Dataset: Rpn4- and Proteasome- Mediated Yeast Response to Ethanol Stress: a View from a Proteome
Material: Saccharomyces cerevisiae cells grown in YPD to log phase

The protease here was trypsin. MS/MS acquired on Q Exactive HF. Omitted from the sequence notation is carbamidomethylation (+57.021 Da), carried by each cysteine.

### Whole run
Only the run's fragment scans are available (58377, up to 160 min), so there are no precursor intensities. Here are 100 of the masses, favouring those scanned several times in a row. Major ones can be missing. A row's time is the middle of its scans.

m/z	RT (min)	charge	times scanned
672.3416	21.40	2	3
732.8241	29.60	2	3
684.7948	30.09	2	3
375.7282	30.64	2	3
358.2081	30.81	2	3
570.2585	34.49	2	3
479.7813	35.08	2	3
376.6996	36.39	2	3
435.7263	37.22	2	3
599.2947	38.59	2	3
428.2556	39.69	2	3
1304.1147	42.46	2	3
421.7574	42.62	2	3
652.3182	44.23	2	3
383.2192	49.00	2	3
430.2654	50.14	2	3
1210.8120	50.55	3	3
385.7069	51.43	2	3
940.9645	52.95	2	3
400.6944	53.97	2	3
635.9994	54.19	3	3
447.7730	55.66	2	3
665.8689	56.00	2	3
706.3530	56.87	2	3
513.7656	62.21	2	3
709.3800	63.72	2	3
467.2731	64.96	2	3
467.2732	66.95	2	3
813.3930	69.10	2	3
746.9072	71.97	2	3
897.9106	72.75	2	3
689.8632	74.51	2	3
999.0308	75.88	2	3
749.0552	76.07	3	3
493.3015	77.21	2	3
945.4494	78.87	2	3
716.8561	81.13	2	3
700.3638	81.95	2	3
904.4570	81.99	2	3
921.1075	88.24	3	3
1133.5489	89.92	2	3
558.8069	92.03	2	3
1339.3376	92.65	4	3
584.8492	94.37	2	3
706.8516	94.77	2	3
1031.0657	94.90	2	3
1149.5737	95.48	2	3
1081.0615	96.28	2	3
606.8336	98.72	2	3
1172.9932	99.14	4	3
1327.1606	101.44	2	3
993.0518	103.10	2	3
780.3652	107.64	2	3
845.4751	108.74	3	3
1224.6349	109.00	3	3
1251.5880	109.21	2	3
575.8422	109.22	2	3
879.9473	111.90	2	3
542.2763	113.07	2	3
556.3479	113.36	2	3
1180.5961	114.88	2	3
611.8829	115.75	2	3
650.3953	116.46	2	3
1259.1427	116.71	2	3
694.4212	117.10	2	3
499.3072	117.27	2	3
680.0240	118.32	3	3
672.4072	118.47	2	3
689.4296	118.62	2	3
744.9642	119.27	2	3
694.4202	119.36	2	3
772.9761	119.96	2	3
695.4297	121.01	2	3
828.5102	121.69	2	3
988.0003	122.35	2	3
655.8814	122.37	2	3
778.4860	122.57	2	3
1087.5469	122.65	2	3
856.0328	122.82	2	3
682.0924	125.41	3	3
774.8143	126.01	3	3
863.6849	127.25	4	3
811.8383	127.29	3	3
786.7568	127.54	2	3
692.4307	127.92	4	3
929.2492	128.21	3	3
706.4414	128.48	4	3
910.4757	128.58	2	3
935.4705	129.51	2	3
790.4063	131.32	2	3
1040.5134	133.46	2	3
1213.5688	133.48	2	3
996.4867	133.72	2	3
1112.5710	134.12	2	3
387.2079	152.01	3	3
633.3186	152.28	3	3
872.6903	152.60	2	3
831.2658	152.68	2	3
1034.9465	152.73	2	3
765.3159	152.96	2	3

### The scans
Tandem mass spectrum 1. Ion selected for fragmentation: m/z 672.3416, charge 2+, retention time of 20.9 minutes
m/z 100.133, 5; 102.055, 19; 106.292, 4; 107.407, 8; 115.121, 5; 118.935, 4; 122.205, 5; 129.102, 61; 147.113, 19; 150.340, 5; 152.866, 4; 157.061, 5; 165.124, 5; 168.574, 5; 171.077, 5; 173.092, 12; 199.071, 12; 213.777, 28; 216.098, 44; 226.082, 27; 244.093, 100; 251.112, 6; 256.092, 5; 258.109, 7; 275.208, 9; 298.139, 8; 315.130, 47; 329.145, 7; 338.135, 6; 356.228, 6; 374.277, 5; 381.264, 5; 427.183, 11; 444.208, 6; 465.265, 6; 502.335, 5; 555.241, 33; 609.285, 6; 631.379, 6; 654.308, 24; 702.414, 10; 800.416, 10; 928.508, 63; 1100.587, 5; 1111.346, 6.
Marked peaks:
102.06: E immonium
129.10: y1-H2O
147.11: y1
173.09: internal AT
216.10: a2
226.08: b2-H2O
244.09: b2
258.11: internal EQ
275.21: y2
298.14: internal PEA
315.13: b3
329.15: internal AEQ
356.23: internal QVK
374.28: y3
427.18: internal PEAE
502.34: y4
555.24: internal PEAEQ
631.38: y5
654.31: internal PEAEQV
702.41: y6
928.51: y8
1100.59: y10
Top hit: NEATPEAEQVKK (prob. 0.99)

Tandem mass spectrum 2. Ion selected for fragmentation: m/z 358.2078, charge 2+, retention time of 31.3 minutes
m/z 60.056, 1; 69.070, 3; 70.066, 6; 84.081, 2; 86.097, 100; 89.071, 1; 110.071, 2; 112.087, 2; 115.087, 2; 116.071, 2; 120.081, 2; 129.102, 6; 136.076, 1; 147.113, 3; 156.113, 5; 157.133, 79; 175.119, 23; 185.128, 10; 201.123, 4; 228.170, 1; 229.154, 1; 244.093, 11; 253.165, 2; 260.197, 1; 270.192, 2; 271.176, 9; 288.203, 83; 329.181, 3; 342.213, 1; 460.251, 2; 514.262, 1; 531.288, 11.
Marked peaks:
86.10: L/I immonium
112.09: R-NH3 immonium
157.13: a2
175.12: y1
185.13: b2
228.17: a3
244.09: internal AGD
270.19: y2-H2O
271.18: y2-NH3
288.20: y2
460.25: y4
514.26: y5-NH3
531.29: y5
Top hit: AIAGDLR (prob. 0.90)

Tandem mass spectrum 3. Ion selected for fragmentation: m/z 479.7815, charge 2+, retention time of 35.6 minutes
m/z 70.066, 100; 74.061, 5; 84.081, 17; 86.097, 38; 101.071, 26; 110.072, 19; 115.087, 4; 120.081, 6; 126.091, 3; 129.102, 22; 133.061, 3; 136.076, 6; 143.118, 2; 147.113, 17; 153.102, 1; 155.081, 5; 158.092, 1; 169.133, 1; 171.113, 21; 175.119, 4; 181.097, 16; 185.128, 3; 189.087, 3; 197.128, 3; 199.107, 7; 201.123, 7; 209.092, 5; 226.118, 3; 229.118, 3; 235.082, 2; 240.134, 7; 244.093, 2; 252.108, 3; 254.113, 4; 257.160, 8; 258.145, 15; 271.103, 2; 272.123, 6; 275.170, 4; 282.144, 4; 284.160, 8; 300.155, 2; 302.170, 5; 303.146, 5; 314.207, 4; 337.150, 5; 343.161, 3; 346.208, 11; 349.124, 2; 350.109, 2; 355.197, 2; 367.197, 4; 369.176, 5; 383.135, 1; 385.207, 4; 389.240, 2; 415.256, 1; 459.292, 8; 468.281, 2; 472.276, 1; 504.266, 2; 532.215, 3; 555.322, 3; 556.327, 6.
Marked peaks:
70.07: P immonium
74.06: T immonium
84.08: K-NH3 immonium
86.10: L/I immonium
101.07: Q immonium
129.10: y1-H2O
147.11: y1
171.11: a2
181.10: b2-H2O
185.13: internal LA
189.09: internal TS
199.11: b2
201.12: internal SI
257.16: y2-H2O
258.15: y2-NH3
275.17: y2
282.14: b3-H2O
284.16: internal TSI-H2O
300.16: b3
302.17: internal TSI
314.21: internal SIL
346.21: y3
369.18: b4-H2O
415.26: internal TSIL
459.29: y4
Top hit: PTTSILAQK (prob. 0.99)

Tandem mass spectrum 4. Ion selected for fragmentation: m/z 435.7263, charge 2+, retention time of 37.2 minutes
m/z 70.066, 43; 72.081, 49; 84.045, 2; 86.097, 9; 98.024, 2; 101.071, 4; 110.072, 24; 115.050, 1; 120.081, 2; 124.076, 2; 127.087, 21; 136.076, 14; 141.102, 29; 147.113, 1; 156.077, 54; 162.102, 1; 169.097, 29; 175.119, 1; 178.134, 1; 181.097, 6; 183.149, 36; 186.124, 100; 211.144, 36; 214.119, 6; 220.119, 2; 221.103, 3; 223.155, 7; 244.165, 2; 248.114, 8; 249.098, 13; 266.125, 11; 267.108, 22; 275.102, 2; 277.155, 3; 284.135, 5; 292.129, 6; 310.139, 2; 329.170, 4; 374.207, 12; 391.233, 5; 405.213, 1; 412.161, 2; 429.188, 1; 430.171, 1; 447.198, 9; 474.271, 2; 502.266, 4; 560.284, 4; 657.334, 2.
Marked peaks:
70.07: P immonium
72.08: V immonium
84.05: Q-NH3 immonium
86.10: L/I immonium
101.07: Q immonium
110.07: H immonium
136.08: Y immonium
156.08: y1
183.15: internal PL-CO
186.12: a2
211.14: internal PL
214.12: b2
266.13: y2-H2O
267.11: y2-NH3
277.16: internal LY
284.14: y2
292.13: internal YQ
329.17: y5^2+
374.21: internal PLY
405.21: internal LYQ
429.19: y3-H2O
430.17: y3-NH3
447.20: y3
502.27: internal PLYQ
560.28: y4
657.33: y5
Top hit: NVPLYQH (prob. 0.98)

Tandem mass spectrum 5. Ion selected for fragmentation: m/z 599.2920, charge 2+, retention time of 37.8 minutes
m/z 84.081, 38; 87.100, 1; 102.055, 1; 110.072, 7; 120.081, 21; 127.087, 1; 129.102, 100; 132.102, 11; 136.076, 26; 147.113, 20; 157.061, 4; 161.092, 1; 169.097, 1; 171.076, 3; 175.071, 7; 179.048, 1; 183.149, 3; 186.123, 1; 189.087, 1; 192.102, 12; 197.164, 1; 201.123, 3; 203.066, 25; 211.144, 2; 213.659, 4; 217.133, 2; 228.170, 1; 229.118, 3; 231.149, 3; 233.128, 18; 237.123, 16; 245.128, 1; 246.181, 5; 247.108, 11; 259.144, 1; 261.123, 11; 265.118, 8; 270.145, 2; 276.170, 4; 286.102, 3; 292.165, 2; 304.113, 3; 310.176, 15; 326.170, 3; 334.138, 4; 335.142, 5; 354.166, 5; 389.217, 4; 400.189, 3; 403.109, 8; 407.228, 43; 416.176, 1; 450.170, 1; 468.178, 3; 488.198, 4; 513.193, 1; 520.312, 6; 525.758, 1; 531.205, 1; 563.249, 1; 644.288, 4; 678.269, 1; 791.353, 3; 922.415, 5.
Marked peaks:
84.08: K-NH3 immonium
120.08: F immonium
129.10: y1-H2O
136.08: Y immonium
147.11: y1
259.14: b2-NH3
276.17: b2
292.17: y2-H2O
310.18: y2
326.17: internal DIP
389.22: y3-H2O
403.11: internal GDDD
407.23: y3
416.18: internal KGDD
520.31: y4
525.76: y9^2+
563.25: b5
678.27: b6
791.35: b7
922.42: y8
Top hit: FKGDDDIPYK (prob. 0.99)

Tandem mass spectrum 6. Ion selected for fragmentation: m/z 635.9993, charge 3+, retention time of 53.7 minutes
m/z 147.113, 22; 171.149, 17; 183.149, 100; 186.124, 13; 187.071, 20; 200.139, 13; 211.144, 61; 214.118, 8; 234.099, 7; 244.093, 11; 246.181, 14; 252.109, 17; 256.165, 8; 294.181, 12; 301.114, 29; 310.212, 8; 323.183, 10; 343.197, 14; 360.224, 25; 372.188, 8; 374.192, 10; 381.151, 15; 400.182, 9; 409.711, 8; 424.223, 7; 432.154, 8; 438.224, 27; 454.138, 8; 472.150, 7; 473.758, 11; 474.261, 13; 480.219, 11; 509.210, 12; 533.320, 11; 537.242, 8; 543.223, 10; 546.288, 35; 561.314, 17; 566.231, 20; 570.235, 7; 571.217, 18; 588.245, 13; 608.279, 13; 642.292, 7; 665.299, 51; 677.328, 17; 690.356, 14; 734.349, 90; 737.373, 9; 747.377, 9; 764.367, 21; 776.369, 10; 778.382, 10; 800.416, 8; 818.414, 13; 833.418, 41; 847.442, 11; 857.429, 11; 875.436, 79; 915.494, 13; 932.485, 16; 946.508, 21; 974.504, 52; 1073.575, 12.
Marked peaks:
147.11: y1
183.15: a2
186.12: internal NV-CO
187.07: internal EG
211.14: b2
214.12: internal NV
244.09: internal EN
246.18: y2
252.11: internal GGH
256.17: internal GVV
301.11: internal GEN
310.21: b3
343.20: y3-NH3
360.22: y3
374.19: b8^2+
381.15: internal GGHE
400.18: internal GENV
409.71: b9^2+
432.15: internal MGEN
438.22: b10^2+
533.32: a6
546.29: y5
561.31: b6
677.33: y6
690.36: b7
734.35: y7
747.38: b8
818.41: b9
833.42: y8
847.44: a10
857.43: b10-H2O
875.44: b10
932.49: y9
946.51: a11
974.50: b11
1073.58: b12
Top hit: PLVGGHEGAGVVVGMGENVK (prob. 0.99)

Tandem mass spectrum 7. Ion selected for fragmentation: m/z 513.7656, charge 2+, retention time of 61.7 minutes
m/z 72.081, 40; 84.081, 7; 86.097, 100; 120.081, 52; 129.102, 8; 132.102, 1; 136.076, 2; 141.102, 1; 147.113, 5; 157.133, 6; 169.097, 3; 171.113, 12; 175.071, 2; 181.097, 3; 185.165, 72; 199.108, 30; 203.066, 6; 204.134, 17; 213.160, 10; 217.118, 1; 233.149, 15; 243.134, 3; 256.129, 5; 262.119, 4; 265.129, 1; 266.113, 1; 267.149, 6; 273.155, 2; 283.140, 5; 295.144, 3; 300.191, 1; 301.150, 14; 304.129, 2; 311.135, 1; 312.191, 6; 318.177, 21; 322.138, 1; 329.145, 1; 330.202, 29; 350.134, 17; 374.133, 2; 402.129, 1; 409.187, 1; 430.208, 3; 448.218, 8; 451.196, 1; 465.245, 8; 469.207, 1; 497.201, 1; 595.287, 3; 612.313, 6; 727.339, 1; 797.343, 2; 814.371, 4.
Marked peaks:
72.08: V immonium
84.08: K-NH3 immonium
86.10: L/I immonium
120.08: F immonium
129.10: y1-H2O
147.11: y1
175.07: internal SD-CO
185.17: a2
203.07: internal SD
204.13: y2
213.16: b2
262.12: internal FN
267.15: internal FF-CO
295.14: internal FF
300.19: b3
301.15: y3-NH3
318.18: y3
350.13: internal SDF
409.19: internal FFN
448.22: y4-NH3
465.25: y4
497.20: internal SDFF
595.29: y5-NH3
612.31: y5
727.34: y6
797.34: y7-NH3
814.37: y7
Top hit: LVSDFFNGK (prob. 0.99)

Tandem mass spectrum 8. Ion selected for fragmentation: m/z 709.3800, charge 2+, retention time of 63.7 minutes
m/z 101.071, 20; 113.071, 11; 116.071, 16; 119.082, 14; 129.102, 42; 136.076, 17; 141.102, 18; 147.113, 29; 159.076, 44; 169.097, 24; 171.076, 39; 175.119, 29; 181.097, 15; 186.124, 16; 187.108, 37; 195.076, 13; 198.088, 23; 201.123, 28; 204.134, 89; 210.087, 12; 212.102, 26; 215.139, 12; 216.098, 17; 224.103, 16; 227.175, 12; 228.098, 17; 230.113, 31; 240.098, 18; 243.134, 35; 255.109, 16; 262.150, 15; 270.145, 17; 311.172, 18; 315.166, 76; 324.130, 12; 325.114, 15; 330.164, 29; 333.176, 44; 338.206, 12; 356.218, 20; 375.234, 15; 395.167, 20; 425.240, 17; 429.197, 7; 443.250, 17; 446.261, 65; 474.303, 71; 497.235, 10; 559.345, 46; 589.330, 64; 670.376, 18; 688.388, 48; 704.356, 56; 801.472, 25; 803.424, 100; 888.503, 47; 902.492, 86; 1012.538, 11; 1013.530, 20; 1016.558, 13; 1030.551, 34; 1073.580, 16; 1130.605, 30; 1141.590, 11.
Marked peaks:
129.10: y1-H2O
147.11: y1
169.10: b2-H2O
186.12: y2-H2O
187.11: b2
198.09: internal TGG-H2O
204.13: y2
216.10: internal TGG
270.15: b3-H2O
315.17: y3-H2O
330.16: internal SLE
333.18: y3
338.21: internal LEL-H2O
356.22: internal LEL
443.25: internal SLEL
446.26: y4
559.35: y5
670.38: y6-H2O
688.39: y6
801.47: y7
888.50: y8
1016.56: y10
1073.58: y11
1130.61: y12
Top hit: VSTGGGASLELLEGK (prob. 0.99)

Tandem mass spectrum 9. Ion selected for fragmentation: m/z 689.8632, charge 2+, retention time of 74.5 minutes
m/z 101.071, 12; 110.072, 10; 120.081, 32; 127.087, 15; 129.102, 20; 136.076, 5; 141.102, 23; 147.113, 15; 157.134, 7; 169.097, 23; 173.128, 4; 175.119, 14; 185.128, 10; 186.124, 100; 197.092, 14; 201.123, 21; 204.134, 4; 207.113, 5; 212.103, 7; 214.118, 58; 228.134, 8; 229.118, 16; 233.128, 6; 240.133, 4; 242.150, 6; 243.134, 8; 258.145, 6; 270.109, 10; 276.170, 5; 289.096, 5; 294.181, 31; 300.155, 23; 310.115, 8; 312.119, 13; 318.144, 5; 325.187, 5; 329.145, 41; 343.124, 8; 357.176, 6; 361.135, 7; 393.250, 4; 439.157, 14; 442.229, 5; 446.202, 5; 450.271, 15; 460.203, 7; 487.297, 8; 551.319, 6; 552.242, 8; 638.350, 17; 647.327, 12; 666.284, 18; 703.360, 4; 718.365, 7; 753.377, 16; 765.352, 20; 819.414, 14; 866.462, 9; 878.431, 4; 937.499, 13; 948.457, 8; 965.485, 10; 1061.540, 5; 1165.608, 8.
Marked peaks:
120.08: F immonium
129.10: y1-H2O
147.11: y1
157.13: internal IA-CO
185.13: internal IA
186.12: a2
197.09: b2-NH3
201.12: internal DI-CO
214.12: b2
229.12: internal DI
240.13: internal TGV-H2O
258.15: internal TGV
276.17: y2-H2O
294.18: y2
300.16: internal DIA
312.12: b3-NH3
329.15: b3
361.14: internal DSTG
393.25: y3
442.23: b4
450.27: y4
551.32: y5
638.35: y6
753.38: y7
866.46: y8
937.50: y9
1165.61: y11
Top hit: NVDIAIDSTGVFK (prob. 0.99)

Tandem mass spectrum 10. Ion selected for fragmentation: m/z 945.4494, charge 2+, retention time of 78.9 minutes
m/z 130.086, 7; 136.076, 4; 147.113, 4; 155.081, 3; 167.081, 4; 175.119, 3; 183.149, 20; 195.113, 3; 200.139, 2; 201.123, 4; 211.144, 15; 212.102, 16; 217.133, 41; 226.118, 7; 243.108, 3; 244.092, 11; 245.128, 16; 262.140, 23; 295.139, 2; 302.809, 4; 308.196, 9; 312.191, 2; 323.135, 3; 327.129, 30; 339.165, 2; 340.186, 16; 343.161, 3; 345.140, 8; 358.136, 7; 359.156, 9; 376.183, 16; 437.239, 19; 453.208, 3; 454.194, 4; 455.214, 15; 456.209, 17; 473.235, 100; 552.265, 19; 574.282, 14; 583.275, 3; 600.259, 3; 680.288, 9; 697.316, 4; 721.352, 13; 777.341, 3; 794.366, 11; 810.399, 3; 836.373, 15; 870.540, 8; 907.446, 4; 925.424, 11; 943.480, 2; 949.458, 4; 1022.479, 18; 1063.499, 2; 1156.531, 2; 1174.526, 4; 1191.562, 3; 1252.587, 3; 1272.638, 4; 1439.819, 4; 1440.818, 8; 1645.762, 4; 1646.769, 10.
Marked peaks:
130.09: y1-NH3
147.11: y1
183.15: internal PL-CO
195.11: internal PP
211.14: internal PL
212.10: internal PN
217.13: a2
243.11: internal QN
244.09: internal DQ
245.13: b2
262.14: y2
308.20: internal PPL
327.13: internal PND
340.19: internal PLE
343.16: internal NID
358.14: internal DQN
359.16: y3-NH3
376.18: y3
437.24: internal PPLE
455.21: internal PLED
456.21: y4-NH3
473.24: y4
552.27: internal PPLED
574.28: y5
583.28: internal PLEDQ
697.32: internal PLEDQN
721.35: y6
836.37: y7
949.46: y8
1063.50: y9
1174.53: y10-NH3
1191.56: y10
1645.76: y14
Top hit: FPPLEDQNIDFTPNDK (prob. 0.99)

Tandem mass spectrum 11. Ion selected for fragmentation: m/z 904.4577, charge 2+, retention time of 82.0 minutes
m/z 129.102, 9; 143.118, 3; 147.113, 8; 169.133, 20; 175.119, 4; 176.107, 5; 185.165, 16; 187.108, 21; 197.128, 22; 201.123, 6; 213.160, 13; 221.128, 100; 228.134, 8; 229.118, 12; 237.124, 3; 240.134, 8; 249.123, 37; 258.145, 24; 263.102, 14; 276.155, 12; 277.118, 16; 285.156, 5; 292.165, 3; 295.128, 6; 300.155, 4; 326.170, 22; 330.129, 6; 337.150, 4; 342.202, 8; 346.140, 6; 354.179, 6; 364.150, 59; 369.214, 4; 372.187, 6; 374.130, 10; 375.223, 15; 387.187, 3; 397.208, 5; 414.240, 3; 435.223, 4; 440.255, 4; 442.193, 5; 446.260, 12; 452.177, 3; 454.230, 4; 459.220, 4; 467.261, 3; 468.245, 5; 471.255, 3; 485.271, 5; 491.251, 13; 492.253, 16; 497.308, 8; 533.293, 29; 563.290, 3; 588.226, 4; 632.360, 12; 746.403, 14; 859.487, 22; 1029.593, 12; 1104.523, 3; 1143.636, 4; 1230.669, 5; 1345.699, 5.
Marked peaks:
129.10: y1-H2O
147.11: y1
187.11: internal VS
201.12: internal VE-CO
221.13: a2
228.13: internal LN
229.12: internal VE
249.12: b2
258.15: y2-H2O
263.10: internal FD
276.16: y2
285.16: internal NGI
300.16: internal AVE
330.13: internal DVD
346.14: b3-H2O
364.15: b3
372.19: internal SNGI
374.13: internal DSNG
375.22: y3
387.19: internal SAVE
446.26: y4
533.29: y5
632.36: y6
746.40: y7
859.49: y8
1029.59: y10
1143.64: y11
1230.67: y12
1345.70: y13
Top hit: TFDVDSNGILNVSAVEK (prob. 0.99)

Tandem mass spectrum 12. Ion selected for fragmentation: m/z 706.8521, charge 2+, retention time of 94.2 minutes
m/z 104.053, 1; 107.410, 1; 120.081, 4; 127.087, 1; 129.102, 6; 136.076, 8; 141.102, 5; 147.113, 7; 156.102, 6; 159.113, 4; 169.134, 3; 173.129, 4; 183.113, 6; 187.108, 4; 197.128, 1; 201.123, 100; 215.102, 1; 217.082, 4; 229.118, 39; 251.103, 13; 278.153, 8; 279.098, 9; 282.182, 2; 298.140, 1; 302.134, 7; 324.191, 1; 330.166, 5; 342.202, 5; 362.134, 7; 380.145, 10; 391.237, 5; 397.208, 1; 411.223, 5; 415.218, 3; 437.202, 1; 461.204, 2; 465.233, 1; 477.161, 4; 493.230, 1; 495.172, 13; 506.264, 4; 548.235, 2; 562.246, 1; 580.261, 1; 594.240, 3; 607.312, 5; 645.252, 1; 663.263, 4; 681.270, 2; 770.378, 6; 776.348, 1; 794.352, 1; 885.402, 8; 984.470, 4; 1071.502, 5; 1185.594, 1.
Marked peaks:
104.05: M immonium
129.10: y1-H2O
136.08: Y immonium
147.11: y1
159.11: internal SV-CO
187.11: internal SV
201.12: a2
215.10: internal VD
217.08: internal TD
229.12: b2
251.10: internal DY-CO
278.15: y2
279.10: internal DY
302.13: internal SVD
324.19: b3-H2O
330.17: internal TDI
342.20: b3
362.13: internal DYT-H2O
380.15: internal DYT
391.24: y3
411.22: b4-H2O
415.22: internal LSVD
461.20: internal TDIM
493.23: internal YTDI
495.17: internal DYTD
506.26: y4
607.31: y5
770.38: y6
885.40: y7
984.47: y8
1071.50: y9
Top hit: DILSVDYTDIMK (prob. 0.99)

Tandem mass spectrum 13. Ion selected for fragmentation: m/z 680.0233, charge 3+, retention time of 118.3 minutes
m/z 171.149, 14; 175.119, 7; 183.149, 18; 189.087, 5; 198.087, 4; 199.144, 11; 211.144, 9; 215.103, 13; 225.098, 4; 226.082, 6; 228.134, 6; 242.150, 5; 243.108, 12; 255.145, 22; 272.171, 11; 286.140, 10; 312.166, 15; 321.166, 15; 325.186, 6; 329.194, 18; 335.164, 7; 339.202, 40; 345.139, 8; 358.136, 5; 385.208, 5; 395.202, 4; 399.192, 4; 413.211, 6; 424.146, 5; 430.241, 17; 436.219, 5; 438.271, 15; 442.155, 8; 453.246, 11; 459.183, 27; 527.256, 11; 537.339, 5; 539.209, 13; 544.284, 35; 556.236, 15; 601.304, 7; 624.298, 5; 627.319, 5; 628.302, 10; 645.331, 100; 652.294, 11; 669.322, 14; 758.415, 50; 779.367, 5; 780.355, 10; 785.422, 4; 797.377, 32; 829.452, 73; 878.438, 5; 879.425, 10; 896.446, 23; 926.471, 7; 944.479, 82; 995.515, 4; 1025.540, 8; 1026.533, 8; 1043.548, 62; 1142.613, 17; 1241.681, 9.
Marked peaks:
171.15: internal VV-CO
175.12: y1
183.15: internal PI-CO
189.09: a2
199.14: internal VV
211.14: internal PI
215.10: internal VD
228.13: internal QV
242.15: internal IQ
243.11: internal QN
255.15: y2-NH3
272.17: y2
286.14: internal VDA
312.17: y3-NH3
325.19: internal NPI
329.19: y3
339.20: internal PIQ
345.14: b3
358.14: internal DQN
385.21: internal VVDA
413.21: y4-NH3
430.24: y4
438.27: internal PIQV
442.16: b4-NH3
453.25: internal QNPI
459.18: b4
527.26: y5-NH3
537.34: internal PIQVV
539.21: b5-NH3
544.28: y5
556.24: b5
627.32: y6-H2O
628.30: y6-NH3
645.33: y6
652.29: b6-NH3
669.32: b6
758.42: y7
779.37: b7-H2O
780.36: b7-NH3
797.38: b7
829.45: y8
878.44: b8-H2O
879.43: b8-NH3
896.45: b8
926.47: y9-H2O
944.48: y9
995.52: b9
1025.54: y10-H2O
1043.55: y10
1142.61: y11
1241.68: y12
Top hit: TDQNPIQVVVDAITNTGPR (prob. 0.99)

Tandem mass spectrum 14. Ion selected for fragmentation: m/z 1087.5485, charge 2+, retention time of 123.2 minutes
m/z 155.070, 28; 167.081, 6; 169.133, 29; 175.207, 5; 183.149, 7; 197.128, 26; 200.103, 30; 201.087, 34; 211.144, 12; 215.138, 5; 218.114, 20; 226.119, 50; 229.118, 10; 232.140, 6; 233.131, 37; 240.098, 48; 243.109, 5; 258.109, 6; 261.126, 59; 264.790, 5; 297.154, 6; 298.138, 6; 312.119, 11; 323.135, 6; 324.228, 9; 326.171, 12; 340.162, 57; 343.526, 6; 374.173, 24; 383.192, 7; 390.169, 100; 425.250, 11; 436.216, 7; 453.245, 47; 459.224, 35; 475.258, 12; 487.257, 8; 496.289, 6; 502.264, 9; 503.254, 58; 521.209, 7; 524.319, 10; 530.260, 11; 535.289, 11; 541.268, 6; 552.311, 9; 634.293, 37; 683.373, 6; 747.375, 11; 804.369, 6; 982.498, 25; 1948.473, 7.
Marked peaks:
197.13: b2-CH4SO
200.10: y2-H2O
201.09: y2-NH3
218.11: y2
233.13: a2
261.13: b2
297.15: internal APQ
326.17: b3-CH4SO
340.16: internal PQN
374.17: internal EIM
390.17: b3
453.25: internal PQNL
459.22: internal PVFD
475.26: a4
487.26: internal IEIM
503.25: b4
530.26: internal PVFDA
552.31: internal PQNLV
634.29: b5
747.38: b6
Top hit: M[Oxidation]IEIMLPVFDAPQNLVEQA (prob. 0.80); else anything else (prob. 0.20)

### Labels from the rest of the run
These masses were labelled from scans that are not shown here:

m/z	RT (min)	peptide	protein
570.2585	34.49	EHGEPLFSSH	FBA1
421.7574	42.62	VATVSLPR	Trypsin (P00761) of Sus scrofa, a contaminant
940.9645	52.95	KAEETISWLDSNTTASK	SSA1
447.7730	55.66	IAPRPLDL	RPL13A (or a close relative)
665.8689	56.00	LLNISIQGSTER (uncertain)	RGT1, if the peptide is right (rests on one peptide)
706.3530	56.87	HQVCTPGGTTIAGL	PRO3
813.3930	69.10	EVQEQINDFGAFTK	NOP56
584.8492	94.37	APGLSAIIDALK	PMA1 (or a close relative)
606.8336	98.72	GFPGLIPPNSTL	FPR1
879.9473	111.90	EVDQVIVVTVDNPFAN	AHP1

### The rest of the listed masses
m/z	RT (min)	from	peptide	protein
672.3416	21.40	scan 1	NEATPEAEQVKK	ZEO1
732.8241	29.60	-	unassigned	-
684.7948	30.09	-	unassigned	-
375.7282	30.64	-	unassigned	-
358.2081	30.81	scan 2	AIAGDLR	ACO1
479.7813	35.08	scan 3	PTTSILAQK	PGI1
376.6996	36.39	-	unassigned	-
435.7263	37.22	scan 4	NVPLYQH	ENO2
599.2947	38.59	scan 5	FKGDDDIPYK	SAS10
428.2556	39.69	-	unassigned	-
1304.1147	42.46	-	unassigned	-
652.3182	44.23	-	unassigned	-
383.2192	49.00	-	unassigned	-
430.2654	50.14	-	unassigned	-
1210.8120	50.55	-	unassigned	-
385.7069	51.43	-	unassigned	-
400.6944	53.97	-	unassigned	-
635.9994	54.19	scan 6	PLVGGHEGAGVVVGMGENVK	ADH1 (or a close relative)
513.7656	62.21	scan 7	LVSDFFNGK	SSA4 (or a close relative)
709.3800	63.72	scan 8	VSTGGGASLELLEGK	PGK1
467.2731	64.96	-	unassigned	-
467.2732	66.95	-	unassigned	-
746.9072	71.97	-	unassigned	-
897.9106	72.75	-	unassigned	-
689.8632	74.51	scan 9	NVDIAIDSTGVFK	TDH3
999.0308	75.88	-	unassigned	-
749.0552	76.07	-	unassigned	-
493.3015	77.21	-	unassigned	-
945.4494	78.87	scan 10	FPPLEDQNIDFTPNDK	CLC1
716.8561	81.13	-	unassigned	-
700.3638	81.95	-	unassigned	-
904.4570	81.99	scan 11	TFDVDSNGILNVSAVEK	SSA1 (or a close relative)
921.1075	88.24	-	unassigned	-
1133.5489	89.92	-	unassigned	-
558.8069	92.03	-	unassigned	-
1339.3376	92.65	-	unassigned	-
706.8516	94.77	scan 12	DILSVDYTDIMK	TY1B-LR2 (or a close relative)
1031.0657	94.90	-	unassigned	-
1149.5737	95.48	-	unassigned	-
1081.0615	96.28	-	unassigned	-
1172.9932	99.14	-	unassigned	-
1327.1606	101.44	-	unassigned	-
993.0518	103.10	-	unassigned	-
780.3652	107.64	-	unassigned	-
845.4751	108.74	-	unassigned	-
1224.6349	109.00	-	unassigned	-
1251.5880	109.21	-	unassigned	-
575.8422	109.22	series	likely an ethoxylated polymer, in a series 44.026 Da apart in neutral mass	-
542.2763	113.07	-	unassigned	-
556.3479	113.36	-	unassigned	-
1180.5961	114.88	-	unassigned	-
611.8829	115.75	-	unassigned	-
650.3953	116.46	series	likely an ethoxylated polymer, in a series 44.026 Da apart in neutral mass	-
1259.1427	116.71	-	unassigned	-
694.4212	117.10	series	likely an ethoxylated polymer, in a series 44.026 Da apart in neutral mass	-
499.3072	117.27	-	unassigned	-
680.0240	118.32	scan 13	TDQNPIQVVVDAITNTGPR	RPS5
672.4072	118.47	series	likely an ethoxylated polymer, in a series 44.026 Da apart in neutral mass	-
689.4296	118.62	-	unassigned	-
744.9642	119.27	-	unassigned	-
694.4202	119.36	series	likely an ethoxylated polymer, in a series 44.026 Da apart in neutral mass	-
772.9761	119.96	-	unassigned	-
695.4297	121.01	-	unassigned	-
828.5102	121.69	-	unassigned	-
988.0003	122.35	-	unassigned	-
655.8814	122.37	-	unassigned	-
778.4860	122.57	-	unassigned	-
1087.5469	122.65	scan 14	M[Oxidation]IEIMLPVFDAPQNLVEQA (uncertain)	PDC1, if the peptide is right
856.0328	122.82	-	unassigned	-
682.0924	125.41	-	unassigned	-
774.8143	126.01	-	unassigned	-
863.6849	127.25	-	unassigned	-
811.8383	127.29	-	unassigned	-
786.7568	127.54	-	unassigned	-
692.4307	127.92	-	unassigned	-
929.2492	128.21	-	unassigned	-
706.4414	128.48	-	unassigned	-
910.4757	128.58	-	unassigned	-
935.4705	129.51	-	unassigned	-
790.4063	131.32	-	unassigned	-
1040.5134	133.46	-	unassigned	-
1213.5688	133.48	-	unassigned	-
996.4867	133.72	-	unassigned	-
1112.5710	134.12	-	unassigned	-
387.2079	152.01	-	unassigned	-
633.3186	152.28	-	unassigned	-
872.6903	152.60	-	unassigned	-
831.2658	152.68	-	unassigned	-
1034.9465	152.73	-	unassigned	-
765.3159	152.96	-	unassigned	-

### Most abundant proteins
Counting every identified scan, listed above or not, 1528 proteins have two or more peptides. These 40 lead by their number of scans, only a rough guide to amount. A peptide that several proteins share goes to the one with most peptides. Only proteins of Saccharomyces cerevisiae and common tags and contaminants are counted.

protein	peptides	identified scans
Enolase 2 (ENO2, P00925)	76	332
Phosphoglycerate kinase (PGK1, P00560)	81	211
Heat shock protein SSA1 (SSA1, P10591)	97	209
Glyceraldehyde-3-phosphate dehydrogenase 3 (TDH3, P00359)	69	202
Elongation factor 3A (YEF3, P16521)	126	197
Pyruvate decarboxylase isozyme 1 (PDC1, P06169)	82	163
Alcohol dehydrogenase 1 (ADH1, P00330)	49	159
Ribosome-associated molecular chaperone SSB2 (SSB2, P40150)	90	155
Elongation factor 2 (EFT1, P32324)	89	146
ATP-dependent molecular chaperone HSC82 (HSC82, P15108)	74	119
Elongation factor 1-alpha (TEF1, P02994)	47	119
Fructose-bisphosphate aldolase (FBA1, P14540)	55	115
Heat shock protein 104 (HSP104, P31539)	78	109
Triosephosphate isomerase (TPI1, P00942)	59	108
Heat shock protein homolog SSE1 (SSE1, P32589)	67	105
Pyruvate kinase 1 (CDC19, P00549)	61	105
Plasma membrane ATPase 1 (PMA1, P05030)	70	98
Fatty acid synthase subunit alpha (FAS2, P19097)	70	83
Hexokinase-2 (HXK2, P04807)	58	82
Glucose-6-phosphate isomerase (PGI1, P12709)	51	82
Transposon Ty1-LR2 Gag-Pol polyprotein (TY1B-LR2, P0C2I5) (or a close relative)	56	80
Fatty acid synthase subunit beta (FAS1, P07149)	69	79
Acetyl-CoA carboxylase (ACC1, Q00955)	64	75
Importin subunit beta-4 (KAP123, P40069)	62	74
V-type proton ATPase catalytic subunit A (VMA1, P17255)	61	74
Import motor subunit, mitochondrial (SSC1, P0CS90)	40	70
Actin (ACT1, P60010)	39	67
Heat shock protein SSA4 (SSA4, P22202)	36	64
ATP-dependent 6-phosphofructokinase subunit alpha (PFK1, P16861)	56	63
Multifunctional protein URA2 (URA2, P07259)	58	60
ATP-dependent 6-phosphofructokinase subunit beta (PFK2, P16862)	54	59
Peroxiredoxin AHP1 (AHP1, P38013)	31	59
eIF-2-alpha kinase activator GCN1 (GCN1, P33892)	52	57
Valine--tRNA ligase, mitochondrial (VAS1, P07806)	46	57
Magnesium-activated aldehyde dehydrogenase, cytosolic (ALD6, P54115)	44	57
Cell division control protein 48 (CDC48, P25694)	42	56
Heat shock protein STI1 (STI1, P15705)	36	56
Protein SCP160 (SCP160, P06105)	46	55
Heat shock protein 60, mitochondrial (HSP60, P19882)	35	55
Peroxiredoxin TSA1 (TSA1, P34760)	30	55